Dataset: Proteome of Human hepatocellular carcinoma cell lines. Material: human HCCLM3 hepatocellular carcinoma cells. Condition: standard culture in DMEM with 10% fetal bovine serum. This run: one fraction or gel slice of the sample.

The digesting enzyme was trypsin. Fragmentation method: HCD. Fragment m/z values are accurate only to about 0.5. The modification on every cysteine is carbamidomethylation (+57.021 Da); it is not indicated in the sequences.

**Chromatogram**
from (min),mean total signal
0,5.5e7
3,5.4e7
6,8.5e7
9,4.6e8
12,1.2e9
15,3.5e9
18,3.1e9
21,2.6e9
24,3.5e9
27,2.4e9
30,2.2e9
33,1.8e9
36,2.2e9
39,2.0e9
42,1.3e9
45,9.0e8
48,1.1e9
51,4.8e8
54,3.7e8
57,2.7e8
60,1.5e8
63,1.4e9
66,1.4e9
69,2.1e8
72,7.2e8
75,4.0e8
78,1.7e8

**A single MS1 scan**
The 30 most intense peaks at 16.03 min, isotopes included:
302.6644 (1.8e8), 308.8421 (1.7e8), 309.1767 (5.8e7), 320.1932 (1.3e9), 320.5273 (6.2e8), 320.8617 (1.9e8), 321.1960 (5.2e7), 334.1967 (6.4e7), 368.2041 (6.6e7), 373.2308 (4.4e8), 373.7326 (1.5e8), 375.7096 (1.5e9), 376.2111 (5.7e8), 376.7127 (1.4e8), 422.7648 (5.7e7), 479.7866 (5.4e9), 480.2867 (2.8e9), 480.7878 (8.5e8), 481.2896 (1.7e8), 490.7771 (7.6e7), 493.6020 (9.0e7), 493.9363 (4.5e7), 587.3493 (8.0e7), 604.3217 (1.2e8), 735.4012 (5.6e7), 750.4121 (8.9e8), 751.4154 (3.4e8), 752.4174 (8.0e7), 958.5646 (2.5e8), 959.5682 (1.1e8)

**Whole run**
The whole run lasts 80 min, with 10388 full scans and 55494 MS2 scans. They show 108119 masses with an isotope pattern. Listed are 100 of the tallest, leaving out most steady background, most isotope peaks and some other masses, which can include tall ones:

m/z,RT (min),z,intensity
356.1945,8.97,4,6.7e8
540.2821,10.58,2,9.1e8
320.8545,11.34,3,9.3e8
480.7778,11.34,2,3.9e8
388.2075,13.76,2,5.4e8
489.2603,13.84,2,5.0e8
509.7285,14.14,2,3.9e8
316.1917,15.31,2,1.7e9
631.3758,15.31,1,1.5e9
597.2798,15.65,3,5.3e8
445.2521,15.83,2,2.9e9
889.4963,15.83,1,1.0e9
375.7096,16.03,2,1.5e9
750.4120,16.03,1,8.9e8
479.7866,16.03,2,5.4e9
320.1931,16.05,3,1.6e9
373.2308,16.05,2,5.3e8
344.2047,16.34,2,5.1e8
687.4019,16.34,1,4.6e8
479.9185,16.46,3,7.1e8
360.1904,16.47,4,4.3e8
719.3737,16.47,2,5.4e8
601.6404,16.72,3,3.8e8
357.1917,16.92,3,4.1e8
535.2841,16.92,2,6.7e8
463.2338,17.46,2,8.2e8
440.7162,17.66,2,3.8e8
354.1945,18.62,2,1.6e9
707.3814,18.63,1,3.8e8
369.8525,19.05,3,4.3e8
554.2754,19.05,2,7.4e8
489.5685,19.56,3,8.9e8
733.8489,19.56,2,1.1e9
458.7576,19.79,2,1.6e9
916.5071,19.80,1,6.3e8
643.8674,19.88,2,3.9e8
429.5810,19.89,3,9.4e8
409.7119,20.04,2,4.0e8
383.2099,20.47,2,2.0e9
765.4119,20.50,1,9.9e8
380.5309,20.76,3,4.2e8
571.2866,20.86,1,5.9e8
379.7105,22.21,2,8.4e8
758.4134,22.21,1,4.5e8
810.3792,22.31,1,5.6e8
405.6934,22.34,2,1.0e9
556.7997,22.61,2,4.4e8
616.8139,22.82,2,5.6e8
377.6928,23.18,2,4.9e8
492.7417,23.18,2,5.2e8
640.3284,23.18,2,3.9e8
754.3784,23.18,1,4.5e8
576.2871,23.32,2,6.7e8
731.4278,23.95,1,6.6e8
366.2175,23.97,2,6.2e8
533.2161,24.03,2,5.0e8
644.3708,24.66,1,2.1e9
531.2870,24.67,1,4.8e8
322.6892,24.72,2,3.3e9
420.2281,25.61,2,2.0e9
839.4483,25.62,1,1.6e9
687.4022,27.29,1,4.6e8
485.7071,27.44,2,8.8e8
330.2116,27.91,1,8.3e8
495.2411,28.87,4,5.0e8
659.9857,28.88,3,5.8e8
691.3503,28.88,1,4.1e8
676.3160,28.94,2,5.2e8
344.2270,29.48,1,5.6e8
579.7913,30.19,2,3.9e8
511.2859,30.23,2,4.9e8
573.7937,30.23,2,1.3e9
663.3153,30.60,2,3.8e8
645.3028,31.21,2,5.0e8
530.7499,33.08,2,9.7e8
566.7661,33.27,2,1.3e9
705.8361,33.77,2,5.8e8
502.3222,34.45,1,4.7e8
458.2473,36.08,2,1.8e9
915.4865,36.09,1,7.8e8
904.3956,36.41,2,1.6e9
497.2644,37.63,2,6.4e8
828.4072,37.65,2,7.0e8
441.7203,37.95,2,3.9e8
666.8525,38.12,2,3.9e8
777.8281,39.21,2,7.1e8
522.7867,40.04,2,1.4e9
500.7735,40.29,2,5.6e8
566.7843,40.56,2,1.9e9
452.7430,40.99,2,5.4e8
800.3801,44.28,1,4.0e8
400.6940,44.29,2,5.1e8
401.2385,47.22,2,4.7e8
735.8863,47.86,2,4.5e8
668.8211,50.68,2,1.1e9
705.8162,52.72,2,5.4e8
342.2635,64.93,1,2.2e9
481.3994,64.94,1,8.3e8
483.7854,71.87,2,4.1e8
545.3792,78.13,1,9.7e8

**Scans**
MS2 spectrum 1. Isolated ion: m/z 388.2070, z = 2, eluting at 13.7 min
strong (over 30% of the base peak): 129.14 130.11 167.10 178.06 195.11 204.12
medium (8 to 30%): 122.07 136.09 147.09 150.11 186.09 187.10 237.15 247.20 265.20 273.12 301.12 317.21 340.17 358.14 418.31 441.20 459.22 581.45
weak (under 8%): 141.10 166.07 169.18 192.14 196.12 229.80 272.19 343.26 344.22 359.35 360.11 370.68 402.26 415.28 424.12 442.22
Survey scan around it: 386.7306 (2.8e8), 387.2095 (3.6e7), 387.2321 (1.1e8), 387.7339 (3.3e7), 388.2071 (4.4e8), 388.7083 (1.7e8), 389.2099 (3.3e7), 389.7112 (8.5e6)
Matched peaks:
- 147.09: y1 +K
- 204.12: y2 +G
- 317.21: y3 +I
- 418.31: y4 +T
- 581.45: y5 +Y
- 195.11: b2 +GH
- 358.14: b3 +Y
- 459.22: b4 +T
- 129.14: y1-H2O
- 186.09: y2-H2O
- 187.10: y2-NH3
- 340.17: b3-H2O
- 441.20: b4-H2O
- 167.10: a2
- 136.09: Y immonium
Best hit: GHYTIGK
ID confidence: confident
Could also be: none close
From: Tubulin alpha-1A chain (TUBA1A, Q71U36) (or a close relative)

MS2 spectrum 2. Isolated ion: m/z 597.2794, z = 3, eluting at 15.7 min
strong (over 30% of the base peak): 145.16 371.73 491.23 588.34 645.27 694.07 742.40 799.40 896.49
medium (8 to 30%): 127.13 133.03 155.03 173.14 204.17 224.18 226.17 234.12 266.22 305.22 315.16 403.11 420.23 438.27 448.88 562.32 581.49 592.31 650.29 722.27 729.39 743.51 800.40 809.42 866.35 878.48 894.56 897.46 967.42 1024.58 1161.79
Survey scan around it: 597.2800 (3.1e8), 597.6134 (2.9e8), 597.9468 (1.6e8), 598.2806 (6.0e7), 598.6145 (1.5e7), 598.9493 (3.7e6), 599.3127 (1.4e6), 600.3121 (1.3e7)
Matched peaks:
- 234.12: y2 +SK
- 305.22: y3 +A
- 420.23: y4 +D
- 491.23: y5 +A
- 588.34: y6 +P
- 742.40: y8 +PG
- 371.73: y8++
- 799.40: y9 +G
- 896.49: y10 +P
- 448.88: y10++
- 967.42: y11 +A
- 1024.58: y12 +G
- 581.49: y13++ +H
- 694.07: y15++ +PQ
- 729.39: y16++ +A
- 809.42: y17++ +C
- 173.14: b2 +AT
- 894.56: b9
- 650.29: b14++
- 878.48: y10-H2O
- 155.03: b2-H2O
- 315.16: b3-H2O
- 145.16: a2
- 645.27: y7 or y14++
- 800.40: y9 isotope
- 897.46: y10 isotope
Best hit: ATCAPQHGAPGPGPADASK
ID confidence: confident
Could also be: none close
From: Filamin-A (FLNA, P21333)

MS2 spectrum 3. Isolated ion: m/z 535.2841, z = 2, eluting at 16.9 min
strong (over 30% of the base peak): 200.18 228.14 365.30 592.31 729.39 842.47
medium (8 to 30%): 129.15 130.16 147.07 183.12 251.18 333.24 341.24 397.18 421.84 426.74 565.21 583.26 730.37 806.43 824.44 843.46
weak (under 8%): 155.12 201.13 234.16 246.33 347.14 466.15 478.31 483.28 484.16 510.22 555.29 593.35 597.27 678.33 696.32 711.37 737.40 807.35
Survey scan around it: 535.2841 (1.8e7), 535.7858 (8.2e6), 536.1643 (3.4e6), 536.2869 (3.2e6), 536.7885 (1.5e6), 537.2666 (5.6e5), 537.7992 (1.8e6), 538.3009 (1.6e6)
Matched peaks:
- 147.07: y1 +K
- 246.33: y2 +V
- 333.24: y3 +S
- 592.31: y6 +GSD
- 729.39: y7 +H
- 365.30: y7++
- 842.47: y8 +I
- 421.84: y8++
- 228.14: b2 +NI
- 341.24: b3 +I
- 478.31: b4 +H
- 737.40: b7 +GSD
- 824.44: b8 +S
- 129.15: y1-H2O
- 130.16: y1-NH3
- 711.37: y7-H2O
- 806.43: b8-H2O
- 200.18: a2
- 593.35: y6 isotope
- 730.37: y7 isotope
- 843.46: y8 isotope
Best hit: NIIHGSDSVK
ID confidence: confident
Could also be: none close
From: Nucleoside diphosphate kinase B (NME2, P22392) (or a close relative)

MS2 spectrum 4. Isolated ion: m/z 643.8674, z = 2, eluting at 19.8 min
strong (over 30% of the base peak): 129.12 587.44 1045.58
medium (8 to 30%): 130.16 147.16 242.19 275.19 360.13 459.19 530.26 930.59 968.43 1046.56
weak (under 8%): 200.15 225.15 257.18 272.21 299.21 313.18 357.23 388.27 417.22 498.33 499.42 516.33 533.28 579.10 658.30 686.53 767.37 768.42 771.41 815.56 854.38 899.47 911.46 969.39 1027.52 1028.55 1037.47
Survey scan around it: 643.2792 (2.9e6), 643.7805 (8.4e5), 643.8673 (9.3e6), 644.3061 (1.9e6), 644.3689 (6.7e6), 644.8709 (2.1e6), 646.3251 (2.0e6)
Matched peaks:
- 147.16: y1 +K
- 275.19: y2 +K
- 388.27: y3 +L
- 516.33: y4 +Q
- 587.44: y5 +A
- 686.53: y6 +V
- 815.56: y7 +E
- 930.59: y8 +D
- 1045.58: y9 +D
- 242.19: b2 +LK
- 357.23: b3 +D
- 771.41: b7
- 899.47: b8 +Q
- 129.12: y1-H2O
- 257.18: y2-H2O
- 498.33: y4-H2O
- 499.42: y4-NH3
- 1027.52: y9-H2O
- 1028.55: y9-NH3
- 225.15: b2-NH3
- 1046.56: y9 isotope
Best hit: LKDDEVAQLKK
ID confidence: confident
Could also be: none close
From: L-lactate dehydrogenase B chain (LDHB, P07195)

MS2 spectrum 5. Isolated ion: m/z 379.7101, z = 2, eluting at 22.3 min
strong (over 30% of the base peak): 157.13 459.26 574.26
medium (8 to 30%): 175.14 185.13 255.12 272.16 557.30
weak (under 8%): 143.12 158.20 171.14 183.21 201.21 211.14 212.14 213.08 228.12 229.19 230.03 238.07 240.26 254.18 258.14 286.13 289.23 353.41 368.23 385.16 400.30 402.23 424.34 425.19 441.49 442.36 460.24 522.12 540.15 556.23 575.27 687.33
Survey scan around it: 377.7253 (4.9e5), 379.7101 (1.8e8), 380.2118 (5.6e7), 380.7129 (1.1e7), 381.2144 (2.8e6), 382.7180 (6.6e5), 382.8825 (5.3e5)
Matched peaks:
- 175.14: y1 +R
- 289.23: y2 +N
- 402.23: y3 +L
- 459.26: y4 +G
- 574.26: y5 +D
- 185.13: b2 +AI
- 385.16: y3-NH3
- 557.30: y5-NH3
- 157.13: a2
- 272.16: a3 or y2-NH3
- 460.24: y4 isotope
- 575.27: y5 isotope
Best hit: AIDGLNR
ID confidence: confident
Could also be: none close
From: Aldo-keto reductase family 1 member C1 (AKR1C1, Q04828) (or a close relative)

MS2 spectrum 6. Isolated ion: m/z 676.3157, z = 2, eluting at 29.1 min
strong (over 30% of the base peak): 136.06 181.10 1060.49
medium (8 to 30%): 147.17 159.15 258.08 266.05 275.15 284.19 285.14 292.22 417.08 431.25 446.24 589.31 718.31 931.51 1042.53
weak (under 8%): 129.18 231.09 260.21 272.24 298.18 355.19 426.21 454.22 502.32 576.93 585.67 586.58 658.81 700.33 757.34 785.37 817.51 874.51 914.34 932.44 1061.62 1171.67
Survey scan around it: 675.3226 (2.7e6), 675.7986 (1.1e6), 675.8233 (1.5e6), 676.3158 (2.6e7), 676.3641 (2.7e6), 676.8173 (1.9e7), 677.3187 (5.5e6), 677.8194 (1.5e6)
Matched peaks:
- 147.17: y1 +K
- 284.19: y2 +H
- 431.25: y3 +F
- 502.32: y4 +A
- 589.31: y5 +S
- 718.31: y6 +E
- 817.51: y7 +V
- 874.51: y8 +G
- 931.51: y9 +G
- 1060.49: y10 +E
- 292.22: b2 +YQ
- 129.18: y1-H2O
- 266.05: y2-H2O
- 700.33: y6-H2O
- 1042.53: y10-H2O
- 1171.67: y11-NH3
- 275.15: b2-NH3
- 932.44: y9 isotope
- 1061.62: y10 isotope
Best hit: YQEGGVESAFHK
ID confidence: confident
Could also be: none close
From: Macrophage-capping protein (CAPG, P40121)

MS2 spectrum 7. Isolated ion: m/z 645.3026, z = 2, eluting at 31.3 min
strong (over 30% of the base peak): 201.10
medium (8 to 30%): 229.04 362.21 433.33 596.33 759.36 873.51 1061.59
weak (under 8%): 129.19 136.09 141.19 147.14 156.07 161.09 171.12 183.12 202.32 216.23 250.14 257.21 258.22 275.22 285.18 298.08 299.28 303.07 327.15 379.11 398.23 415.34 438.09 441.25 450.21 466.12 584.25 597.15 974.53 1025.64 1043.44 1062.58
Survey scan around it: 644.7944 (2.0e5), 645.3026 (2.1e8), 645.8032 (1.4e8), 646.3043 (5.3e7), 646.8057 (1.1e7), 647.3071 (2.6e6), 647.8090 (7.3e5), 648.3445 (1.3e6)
Matched peaks:
- 147.14: y1 +K
- 275.22: y2 +Q
- 362.21: y3 +S
- 433.33: y4 +A
- 596.33: y5 +Y
- 759.36: y6 +Y
- 873.51: y7 +N
- 974.53: y8 +T
- 1061.59: y9 +S
- 229.04: b2 +DI
- 129.19: y1-H2O
- 257.21: y2-H2O
- 258.22: y2-NH3
- 415.34: y4-H2O
- 1043.44: y9-H2O
- 298.08: b3-H2O
- 201.10: a2
- 136.09: Y immonium
- 597.15: y5 isotope
- 1062.58: y9 isotope
Best hit: DISTNYYASQK
ID confidence: confident
Could also be: none close
From: Endoplasmin (HSP90B1, P14625)

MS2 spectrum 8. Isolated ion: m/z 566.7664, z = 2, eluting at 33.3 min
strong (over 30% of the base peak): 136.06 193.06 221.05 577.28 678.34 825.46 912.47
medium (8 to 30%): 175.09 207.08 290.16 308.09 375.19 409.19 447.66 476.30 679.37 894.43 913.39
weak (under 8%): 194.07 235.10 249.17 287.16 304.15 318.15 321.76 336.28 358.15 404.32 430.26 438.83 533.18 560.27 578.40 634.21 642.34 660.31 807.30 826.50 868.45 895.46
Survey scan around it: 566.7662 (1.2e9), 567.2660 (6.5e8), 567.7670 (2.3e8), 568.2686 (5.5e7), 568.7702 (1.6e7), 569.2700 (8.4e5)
Matched peaks:
- 175.09: y1 +R
- 304.15: y2 +E
- 375.19: y3 +A
- 476.30: y4 +T
- 577.28: y5 +T
- 678.34: y6 +T
- 825.46: y7 +F
- 912.47: y8 +S
- 221.05: b2 +GY
- 308.09: b3 +S
- 287.16: y2-NH3
- 358.15: y3-NH3
- 560.27: y5-NH3
- 660.31: y6-H2O
- 807.30: y7-H2O
- 894.43: y8-H2O
- 447.66: y8-H2O++
- 290.16: b3-H2O
- 193.06: a2
- 136.06: Y immonium
- 578.40: y5 isotope
- 679.37: y6 isotope
- 826.50: y7 isotope
- 913.39: y8 isotope
Best hit: GYSFTTTAER
ID confidence: confident
Could also be: none close
From: Actin, cytoplasmic 1 (ACTB, P60709) (or a close relative)

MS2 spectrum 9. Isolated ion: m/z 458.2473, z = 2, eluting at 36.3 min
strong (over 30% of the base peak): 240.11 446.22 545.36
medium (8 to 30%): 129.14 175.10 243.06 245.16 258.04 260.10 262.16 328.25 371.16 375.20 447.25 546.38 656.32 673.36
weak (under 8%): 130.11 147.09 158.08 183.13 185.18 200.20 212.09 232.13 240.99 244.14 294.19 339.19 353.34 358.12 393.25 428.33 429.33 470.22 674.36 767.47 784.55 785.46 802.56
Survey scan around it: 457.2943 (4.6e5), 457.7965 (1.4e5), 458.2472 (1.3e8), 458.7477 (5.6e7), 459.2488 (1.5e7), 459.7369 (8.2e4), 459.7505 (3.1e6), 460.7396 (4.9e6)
Matched peaks:
- 175.10: y1 +R
- 262.16: y2 +S
- 375.20: y3 +L
- 446.22: y4 +A
- 545.36: y5 +V
- 673.36: y6 +Q
- 802.56: y7 +E
- 243.06: b2 +[Acetyl]-AE
- 371.16: b3 +Q
- 470.22: b4 +V
- 158.08: y1-NH3
- 245.16: y2-NH3
- 358.12: y3-NH3
- 428.33: y4-H2O
- 429.33: y4-NH3
- 656.32: y6-NH3
- 328.25: y6-H2O++
- 784.55: y7-H2O
- 447.25: y4 isotope
- 546.38: y5 isotope
- 674.36: y6 isotope
Best hit: [Acetyl]-AEQVALSR
ID confidence: confident
Could also be: none close
From: Glucose-6-phosphate 1-dehydrogenase (G6PD, P11413)

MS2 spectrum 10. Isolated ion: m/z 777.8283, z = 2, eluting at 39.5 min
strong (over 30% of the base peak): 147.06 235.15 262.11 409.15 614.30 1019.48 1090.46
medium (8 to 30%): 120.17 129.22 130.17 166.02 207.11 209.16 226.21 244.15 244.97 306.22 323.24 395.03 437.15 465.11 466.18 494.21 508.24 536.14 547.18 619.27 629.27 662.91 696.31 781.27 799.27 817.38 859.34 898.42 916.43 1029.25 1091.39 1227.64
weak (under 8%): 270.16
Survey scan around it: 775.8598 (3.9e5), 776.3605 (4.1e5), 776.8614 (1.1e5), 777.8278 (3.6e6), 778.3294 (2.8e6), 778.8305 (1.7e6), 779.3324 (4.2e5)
Matched peaks:
- 147.06: y1 +K
- 262.11: y2 +D
- 409.15: y3 +F
- 508.24: y4 +V
- 696.31: y6 +ST
- 859.34: y7 +Y
- 1019.48: y8 +C
- 1090.46: y9 +A
- 1227.64: y10 +H
- 614.30: y10++
- 662.91: y11++ +P
- 465.11: b4
- 536.14: b5 +A
- 244.15: y2-H2O
- 1029.25: b9-H2O
- 437.15: a4
- 120.17: F immonium
- 466.18: b4 isotope
- 1091.39: y9 isotope
Best hit: DDPHACYSTVFDK
ID confidence: confident
Could also be: none close
From: Albumin (ALB, P02769, Bos taurus), a common contaminant

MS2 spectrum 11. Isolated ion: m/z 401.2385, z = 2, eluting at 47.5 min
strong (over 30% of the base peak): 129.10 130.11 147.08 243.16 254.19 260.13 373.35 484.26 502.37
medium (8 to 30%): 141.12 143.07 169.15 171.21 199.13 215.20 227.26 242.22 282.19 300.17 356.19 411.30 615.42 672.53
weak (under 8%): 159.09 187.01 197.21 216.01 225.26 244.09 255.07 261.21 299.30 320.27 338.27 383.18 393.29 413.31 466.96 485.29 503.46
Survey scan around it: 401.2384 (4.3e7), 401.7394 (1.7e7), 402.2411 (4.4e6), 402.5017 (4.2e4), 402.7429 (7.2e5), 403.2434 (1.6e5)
Matched peaks:
- 147.08: y1 +K
- 260.13: y2 +L
- 373.35: y3 +L
- 502.37: y4 +E
- 615.42: y5 +L
- 672.53: y6 +G
- 187.01: b2 +EG
- 300.17: b3 +L
- 129.10: y1-H2O
- 130.11: y1-NH3
- 242.22: y2-H2O
- 356.19: y3-NH3
- 169.15: b2-H2O
- 282.19: b3-H2O
- 159.09: a2
- 503.46: y4 isotope
Best hit: EGLELLK
ID confidence: fairly confident
Could also be: none close
From: Alpha-enolase (ENO1, P06733) (or a close relative)

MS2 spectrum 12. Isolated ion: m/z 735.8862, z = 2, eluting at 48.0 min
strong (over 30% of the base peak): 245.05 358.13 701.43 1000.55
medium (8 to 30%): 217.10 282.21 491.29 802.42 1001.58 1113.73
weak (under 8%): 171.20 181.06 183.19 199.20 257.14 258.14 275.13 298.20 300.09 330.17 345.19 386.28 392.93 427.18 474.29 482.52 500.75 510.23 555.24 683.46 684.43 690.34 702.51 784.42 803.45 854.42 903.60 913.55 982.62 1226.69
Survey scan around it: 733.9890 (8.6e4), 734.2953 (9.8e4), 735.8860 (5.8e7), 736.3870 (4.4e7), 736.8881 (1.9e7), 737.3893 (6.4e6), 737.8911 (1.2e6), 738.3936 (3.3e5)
Matched peaks:
- 275.13: y2 +QK
- 491.29: y4 +SE
- 701.43: y6 +PI
- 802.42: y7 +T
- 903.60: y8 +T
- 1000.55: y9 +P
- 500.75: y9++
- 1113.73: y10 +L
- 1226.69: y11 +I
- 245.05: b2 +DE
- 358.13: b3 +I
- 257.14: y2-H2O
- 258.14: y2-NH3
- 386.28: y3-H2O
- 474.29: y4-NH3
- 683.46: y6-H2O
- 784.42: y7-H2O
- 982.62: y9-H2O
- 217.10: a2
- 330.17: a3
- 702.51: y6 isotope
- 803.45: y7 isotope
- 1001.58: y9 isotope
Best hit: DEILPTTPISEQK
ID confidence: confident
Could also be: none close
From: Small ribosomal subunit protein uS3 (RPS3, P23396)

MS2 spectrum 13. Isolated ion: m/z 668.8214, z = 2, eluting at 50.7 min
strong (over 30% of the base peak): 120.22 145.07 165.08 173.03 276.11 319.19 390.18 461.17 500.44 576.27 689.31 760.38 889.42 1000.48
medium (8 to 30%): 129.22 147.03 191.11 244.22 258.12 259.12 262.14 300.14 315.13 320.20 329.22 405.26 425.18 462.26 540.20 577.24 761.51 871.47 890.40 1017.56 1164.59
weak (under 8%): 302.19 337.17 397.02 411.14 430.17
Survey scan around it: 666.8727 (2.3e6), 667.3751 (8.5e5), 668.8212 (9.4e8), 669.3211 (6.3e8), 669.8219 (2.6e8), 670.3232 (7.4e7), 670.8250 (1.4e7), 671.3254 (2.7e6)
Matched peaks:
- 147.03: y1 +K
- 262.14: y2 +D
- 319.19: y3 +G
- 390.18: y4 +A
- 461.17: y5 +A
- 576.27: y6 +D
- 689.31: y7 +L
- 760.38: y8 +A
- 889.42: y9 +E
- 1017.56: y10 +Q
- 1164.59: y11 +F
- 173.03: b2 +TA
- 320.20: b3 +F
- 577.24: b5 +QE
- 244.22: y2-H2O
- 871.47: y9-H2O
- 430.17: b4-H2O
- 145.07: a2
- 1000.48: b10-H2O or y10-NH3
- 120.22: F immonium
- 462.26: y5 isotope
- 761.51: y8 isotope
- 890.40: y9 isotope
Best hit: TAFQEALDAAGDK
ID confidence: confident
Could also be: none close
From: Thioredoxin (TXN, P10599)

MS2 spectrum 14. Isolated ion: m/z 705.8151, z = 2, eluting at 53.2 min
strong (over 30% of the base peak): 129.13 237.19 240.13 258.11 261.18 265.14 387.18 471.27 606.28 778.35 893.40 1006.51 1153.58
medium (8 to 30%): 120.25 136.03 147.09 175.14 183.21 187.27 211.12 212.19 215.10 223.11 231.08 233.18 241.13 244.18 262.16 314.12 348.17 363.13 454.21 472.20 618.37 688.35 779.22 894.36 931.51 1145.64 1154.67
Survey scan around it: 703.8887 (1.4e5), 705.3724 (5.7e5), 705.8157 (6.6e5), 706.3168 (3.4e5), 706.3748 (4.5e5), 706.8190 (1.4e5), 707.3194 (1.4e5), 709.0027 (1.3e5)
Matched peaks:
- 175.14: y1 +R
- 262.16: y2 +S
- 363.13: y3 +T
- 606.28: y5 +GW
- 778.35: y7 +GD
- 893.40: y8 +D
- 1006.51: y9 +L
- 1153.58: y10 +F
- 258.11: b2 +EQ
- 244.18: y2-H2O
- 240.13: b2-H2O
- 387.18: b3-H2O
- 120.25: F immonium
- 779.22: y7 isotope
- 894.36: y8 isotope
- 1154.67: y10 isotope
Best hit: EQFLDGDGWTSR
ID confidence: confident
Could also be: none close
From: Calreticulin (CALR, P27797)

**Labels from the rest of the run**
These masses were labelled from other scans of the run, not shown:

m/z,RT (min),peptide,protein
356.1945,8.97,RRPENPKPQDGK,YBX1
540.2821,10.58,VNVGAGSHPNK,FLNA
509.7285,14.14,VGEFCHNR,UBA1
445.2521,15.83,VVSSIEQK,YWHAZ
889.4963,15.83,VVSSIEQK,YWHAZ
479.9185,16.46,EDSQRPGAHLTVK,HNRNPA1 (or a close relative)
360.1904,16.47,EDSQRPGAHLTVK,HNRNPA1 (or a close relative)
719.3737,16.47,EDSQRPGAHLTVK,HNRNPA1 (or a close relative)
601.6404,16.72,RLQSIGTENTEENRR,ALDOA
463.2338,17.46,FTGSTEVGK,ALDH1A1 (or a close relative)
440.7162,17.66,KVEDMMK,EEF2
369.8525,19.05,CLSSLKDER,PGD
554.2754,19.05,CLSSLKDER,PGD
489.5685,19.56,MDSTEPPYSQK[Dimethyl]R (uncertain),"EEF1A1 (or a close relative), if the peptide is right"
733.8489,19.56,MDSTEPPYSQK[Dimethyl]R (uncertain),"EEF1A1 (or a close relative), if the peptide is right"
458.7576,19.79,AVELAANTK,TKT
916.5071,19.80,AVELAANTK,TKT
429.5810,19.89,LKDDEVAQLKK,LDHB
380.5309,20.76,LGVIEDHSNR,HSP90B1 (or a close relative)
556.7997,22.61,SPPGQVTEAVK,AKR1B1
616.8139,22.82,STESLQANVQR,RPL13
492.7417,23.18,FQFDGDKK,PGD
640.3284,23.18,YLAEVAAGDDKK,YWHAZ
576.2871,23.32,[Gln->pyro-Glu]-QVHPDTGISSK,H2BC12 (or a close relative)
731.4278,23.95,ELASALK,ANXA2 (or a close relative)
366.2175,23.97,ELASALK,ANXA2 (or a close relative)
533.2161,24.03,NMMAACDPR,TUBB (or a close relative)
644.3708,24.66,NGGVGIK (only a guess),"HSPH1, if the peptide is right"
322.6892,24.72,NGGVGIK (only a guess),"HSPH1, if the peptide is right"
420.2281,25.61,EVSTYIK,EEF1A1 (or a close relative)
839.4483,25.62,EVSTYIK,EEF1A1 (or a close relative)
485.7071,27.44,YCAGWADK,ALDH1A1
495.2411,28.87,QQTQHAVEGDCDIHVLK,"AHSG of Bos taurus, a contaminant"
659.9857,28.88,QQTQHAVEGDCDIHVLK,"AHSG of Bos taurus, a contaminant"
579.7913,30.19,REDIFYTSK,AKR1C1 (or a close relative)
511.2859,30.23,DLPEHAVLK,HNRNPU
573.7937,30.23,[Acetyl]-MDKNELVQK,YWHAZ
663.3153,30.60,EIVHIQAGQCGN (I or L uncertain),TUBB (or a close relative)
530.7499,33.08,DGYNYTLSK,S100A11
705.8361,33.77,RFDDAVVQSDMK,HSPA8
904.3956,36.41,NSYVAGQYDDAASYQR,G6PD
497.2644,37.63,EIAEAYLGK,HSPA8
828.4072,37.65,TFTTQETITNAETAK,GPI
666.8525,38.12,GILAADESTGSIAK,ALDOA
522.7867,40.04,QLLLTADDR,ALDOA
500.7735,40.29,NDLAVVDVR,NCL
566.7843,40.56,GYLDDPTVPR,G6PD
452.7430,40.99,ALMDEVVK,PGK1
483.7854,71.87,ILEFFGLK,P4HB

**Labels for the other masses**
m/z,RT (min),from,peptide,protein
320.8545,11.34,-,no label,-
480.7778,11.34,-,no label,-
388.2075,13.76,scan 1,GHYTIGK,TUBA1A (or a close relative)
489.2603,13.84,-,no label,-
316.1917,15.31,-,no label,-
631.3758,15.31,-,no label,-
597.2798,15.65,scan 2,ATCAPQHGAPGPGPADASK,FLNA
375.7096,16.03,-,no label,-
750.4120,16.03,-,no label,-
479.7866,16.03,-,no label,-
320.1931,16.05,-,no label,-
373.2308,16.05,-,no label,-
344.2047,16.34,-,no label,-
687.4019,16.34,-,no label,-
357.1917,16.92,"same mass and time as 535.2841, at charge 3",NIIHGSDSVK,NME2 (or a close relative)
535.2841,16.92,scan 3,NIIHGSDSVK,NME2 (or a close relative)
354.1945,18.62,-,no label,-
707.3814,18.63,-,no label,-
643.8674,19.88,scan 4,LKDDEVAQLKK,LDHB
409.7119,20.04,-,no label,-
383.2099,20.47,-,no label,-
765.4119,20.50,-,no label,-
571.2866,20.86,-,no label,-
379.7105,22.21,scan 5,AIDGLNR,AKR1C1 (or a close relative)
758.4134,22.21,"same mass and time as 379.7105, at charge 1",AIDGLNR,AKR1C1 (or a close relative)
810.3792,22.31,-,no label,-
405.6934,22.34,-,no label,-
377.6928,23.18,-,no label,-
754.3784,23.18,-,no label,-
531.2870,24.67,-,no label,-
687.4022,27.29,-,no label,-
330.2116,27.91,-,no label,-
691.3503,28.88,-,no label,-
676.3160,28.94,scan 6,YQEGGVESAFHK,CAPG
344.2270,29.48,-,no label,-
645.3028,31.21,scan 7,DISTNYYASQK,HSP90B1
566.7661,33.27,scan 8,GYSFTTTAER,ACTB (or a close relative)
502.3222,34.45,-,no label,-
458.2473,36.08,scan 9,[Acetyl]-AEQVALSR,G6PD
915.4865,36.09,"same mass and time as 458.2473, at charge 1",[Acetyl]-AEQVALSR,G6PD
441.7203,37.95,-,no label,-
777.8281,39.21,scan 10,DDPHACYSTVFDK,"ALB of Bos taurus, a contaminant"
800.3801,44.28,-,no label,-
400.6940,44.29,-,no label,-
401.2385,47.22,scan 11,EGLELLK,ENO1 (or a close relative)
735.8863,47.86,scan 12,DEILPTTPISEQK,RPS3
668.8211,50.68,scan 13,TAFQEALDAAGDK,TXN
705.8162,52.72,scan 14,EQFLDGDGWTSR,CALR
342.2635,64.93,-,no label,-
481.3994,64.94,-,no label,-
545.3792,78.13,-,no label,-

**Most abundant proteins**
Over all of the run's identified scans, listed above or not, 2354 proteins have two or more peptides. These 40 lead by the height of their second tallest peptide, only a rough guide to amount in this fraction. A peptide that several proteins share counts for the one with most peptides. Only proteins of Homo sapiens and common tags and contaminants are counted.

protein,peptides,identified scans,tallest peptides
"Glucose-6-phosphate 1-dehydrogenase (G6PD, P11413)",31,135,1.9e9 1.8e9 1.6e9
"14-3-3 protein zeta/delta (YWHAZ, P63104)",15,132,2.9e9 1.3e9 7.9e8
"Elongation factor 1-alpha 1 (EEF1A1, P68104) (or a close relative)",21,245,2.0e9 8.9e8 3.3e8
"Aldehyde dehydrogenase 1A1 (ALDH1A1, P00352)",17,32,8.8e8 8.2e8 1.6e7
"Heat shock cognate 71 kDa protein (HSPA8, P11142)",30,125,6.4e8 5.8e8 8.2e7
"Endoplasmic reticulum chaperone BiP (HSPA5, P11021)",20,39,1.0e9 5.4e8 3.2e8
"Filamin-A (FLNA, P21333)",103,188,9.1e8 5.3e8 3.9e8
"6-phosphogluconate dehydrogenase, decarboxylating (PGD, P52209)",14,27,7.4e8 5.2e8 1.6e7
"Tubulin alpha-1A chain (TUBA1A, Q71U36) (or a close relative)",15,40,5.4e8 4.3e8 1.6e7
"Endoplasmin (HSP90B1, P14625)",21,39,5.0e8 4.2e8 2.6e8
"Aldo-keto reductase family 1 member C1 (AKR1C1, Q04828)",17,53,8.4e8 3.9e8 2.0e7
"Fructose-bisphosphate aldolase A (ALDOA, P04075)",24,48,1.4e9 3.9e8 3.8e8
"Tubulin beta chain (TUBB, P07437)",27,193,5.0e8 3.8e8 3.7e7
"Glucose-6-phosphate isomerase (GPI, P06744)",13,70,7.0e8 3.1e8 2.9e8
"Macrophage-capping protein (CAPG, P40121)",6,12,5.2e8 3.1e8 3.6e6
"Albumin (ALB, P02769, Bos taurus), a common contaminant",33,100,7.1e8 2.8e8 2.1e8
"Elongation factor 2 (EEF2, P13639)",25,87,3.8e8 2.8e8 7.4e7
"Filamin-B (FLNB, O75369)",54,78,3.3e8 2.5e8 1.6e8
"Large ribosomal subunit protein eL33 (RPL35A, P18077)",5,14,3.3e8 2.4e8 9.0e7
"Transketolase (TKT, P29401)",16,34,1.6e9 2.1e8 1.5e7
"Ubiquitin-like modifier-activating enzyme 1 (UBA1, P22314)",19,30,3.9e8 2.1e8 7.6e7
"Nicotinamide phosphoribosyltransferase (NAMPT, P43490)",21,45,2.6e8 2.0e8 6.7e7
"Peptidyl-prolyl cis-trans isomerase A (PPIA, P62937)",11,115,3.0e8 1.9e8 3.9e7
"L-lactate dehydrogenase B chain (LDHB, P07195)",14,36,9.4e8 1.9e8 6.1e7
"Alpha-2-HS-glycoprotein (AHSG, P12763, Bos taurus), a common contaminant",9,26,5.8e8 1.9e8 2.8e7
"Alpha-actinin-4 (ACTN4, O43707)",36,118,2.4e8 1.8e8 4.5e7
"Keratin, type I cytoskeletal 20 (KRT20, P35900)",9,20,2.2e8 1.8e8 5.7e7
"Malate dehydrogenase, cytoplasmic (MDH1, P40925)",6,11,2.4e8 1.8e8 1.2e7
"Large ribosomal subunit protein eL34 (RPL34, P49207)",3,5,2.2e8 1.8e8 4.1e6
"Clathrin heavy chain 1 (CLTC, Q00610)",40,72,2.0e8 1.7e8 9.1e7
"Ras-related C3 botulinum toxin substrate 1 (RAC1, P63000)",5,8,1.8e8 1.7e8 1.6e6
"Plectin (PLEC, Q15149)",91,188,1.7e8 1.6e8 1.4e8
"Prelamin-A/C (LMNA, P02545)",34,87,2.2e8 1.5e8 1.2e8
"Heterogeneous nuclear ribonucleoprotein U (HNRNPU, Q00839)",17,36,4.9e8 1.5e8 1.5e8
"Sarcoplasmic/endoplasmic reticulum calcium ATPase 2 (ATP2A2, P16615)",15,26,1.7e8 1.5e8 6.7e7
"Liver carboxylesterase 1 (CES1, P23141)",24,52,3.1e8 1.4e8 1.1e8
"Calumenin (CALU, O43852)",15,50,3.5e8 1.4e8 2.6e7
"Isoform 2 of Tropomyosin alpha-3 chain (TPM3, P06753-2)",13,29,2.9e8 1.4e8 5.6e7
"Malate dehydrogenase, mitochondrial (MDH2, P40926)",11,19,5.4e8 1.4e8 6.1e6
"GTP-binding nuclear protein Ran (RAN, P62826)",8,18,1.6e8 1.4e8 7.0e7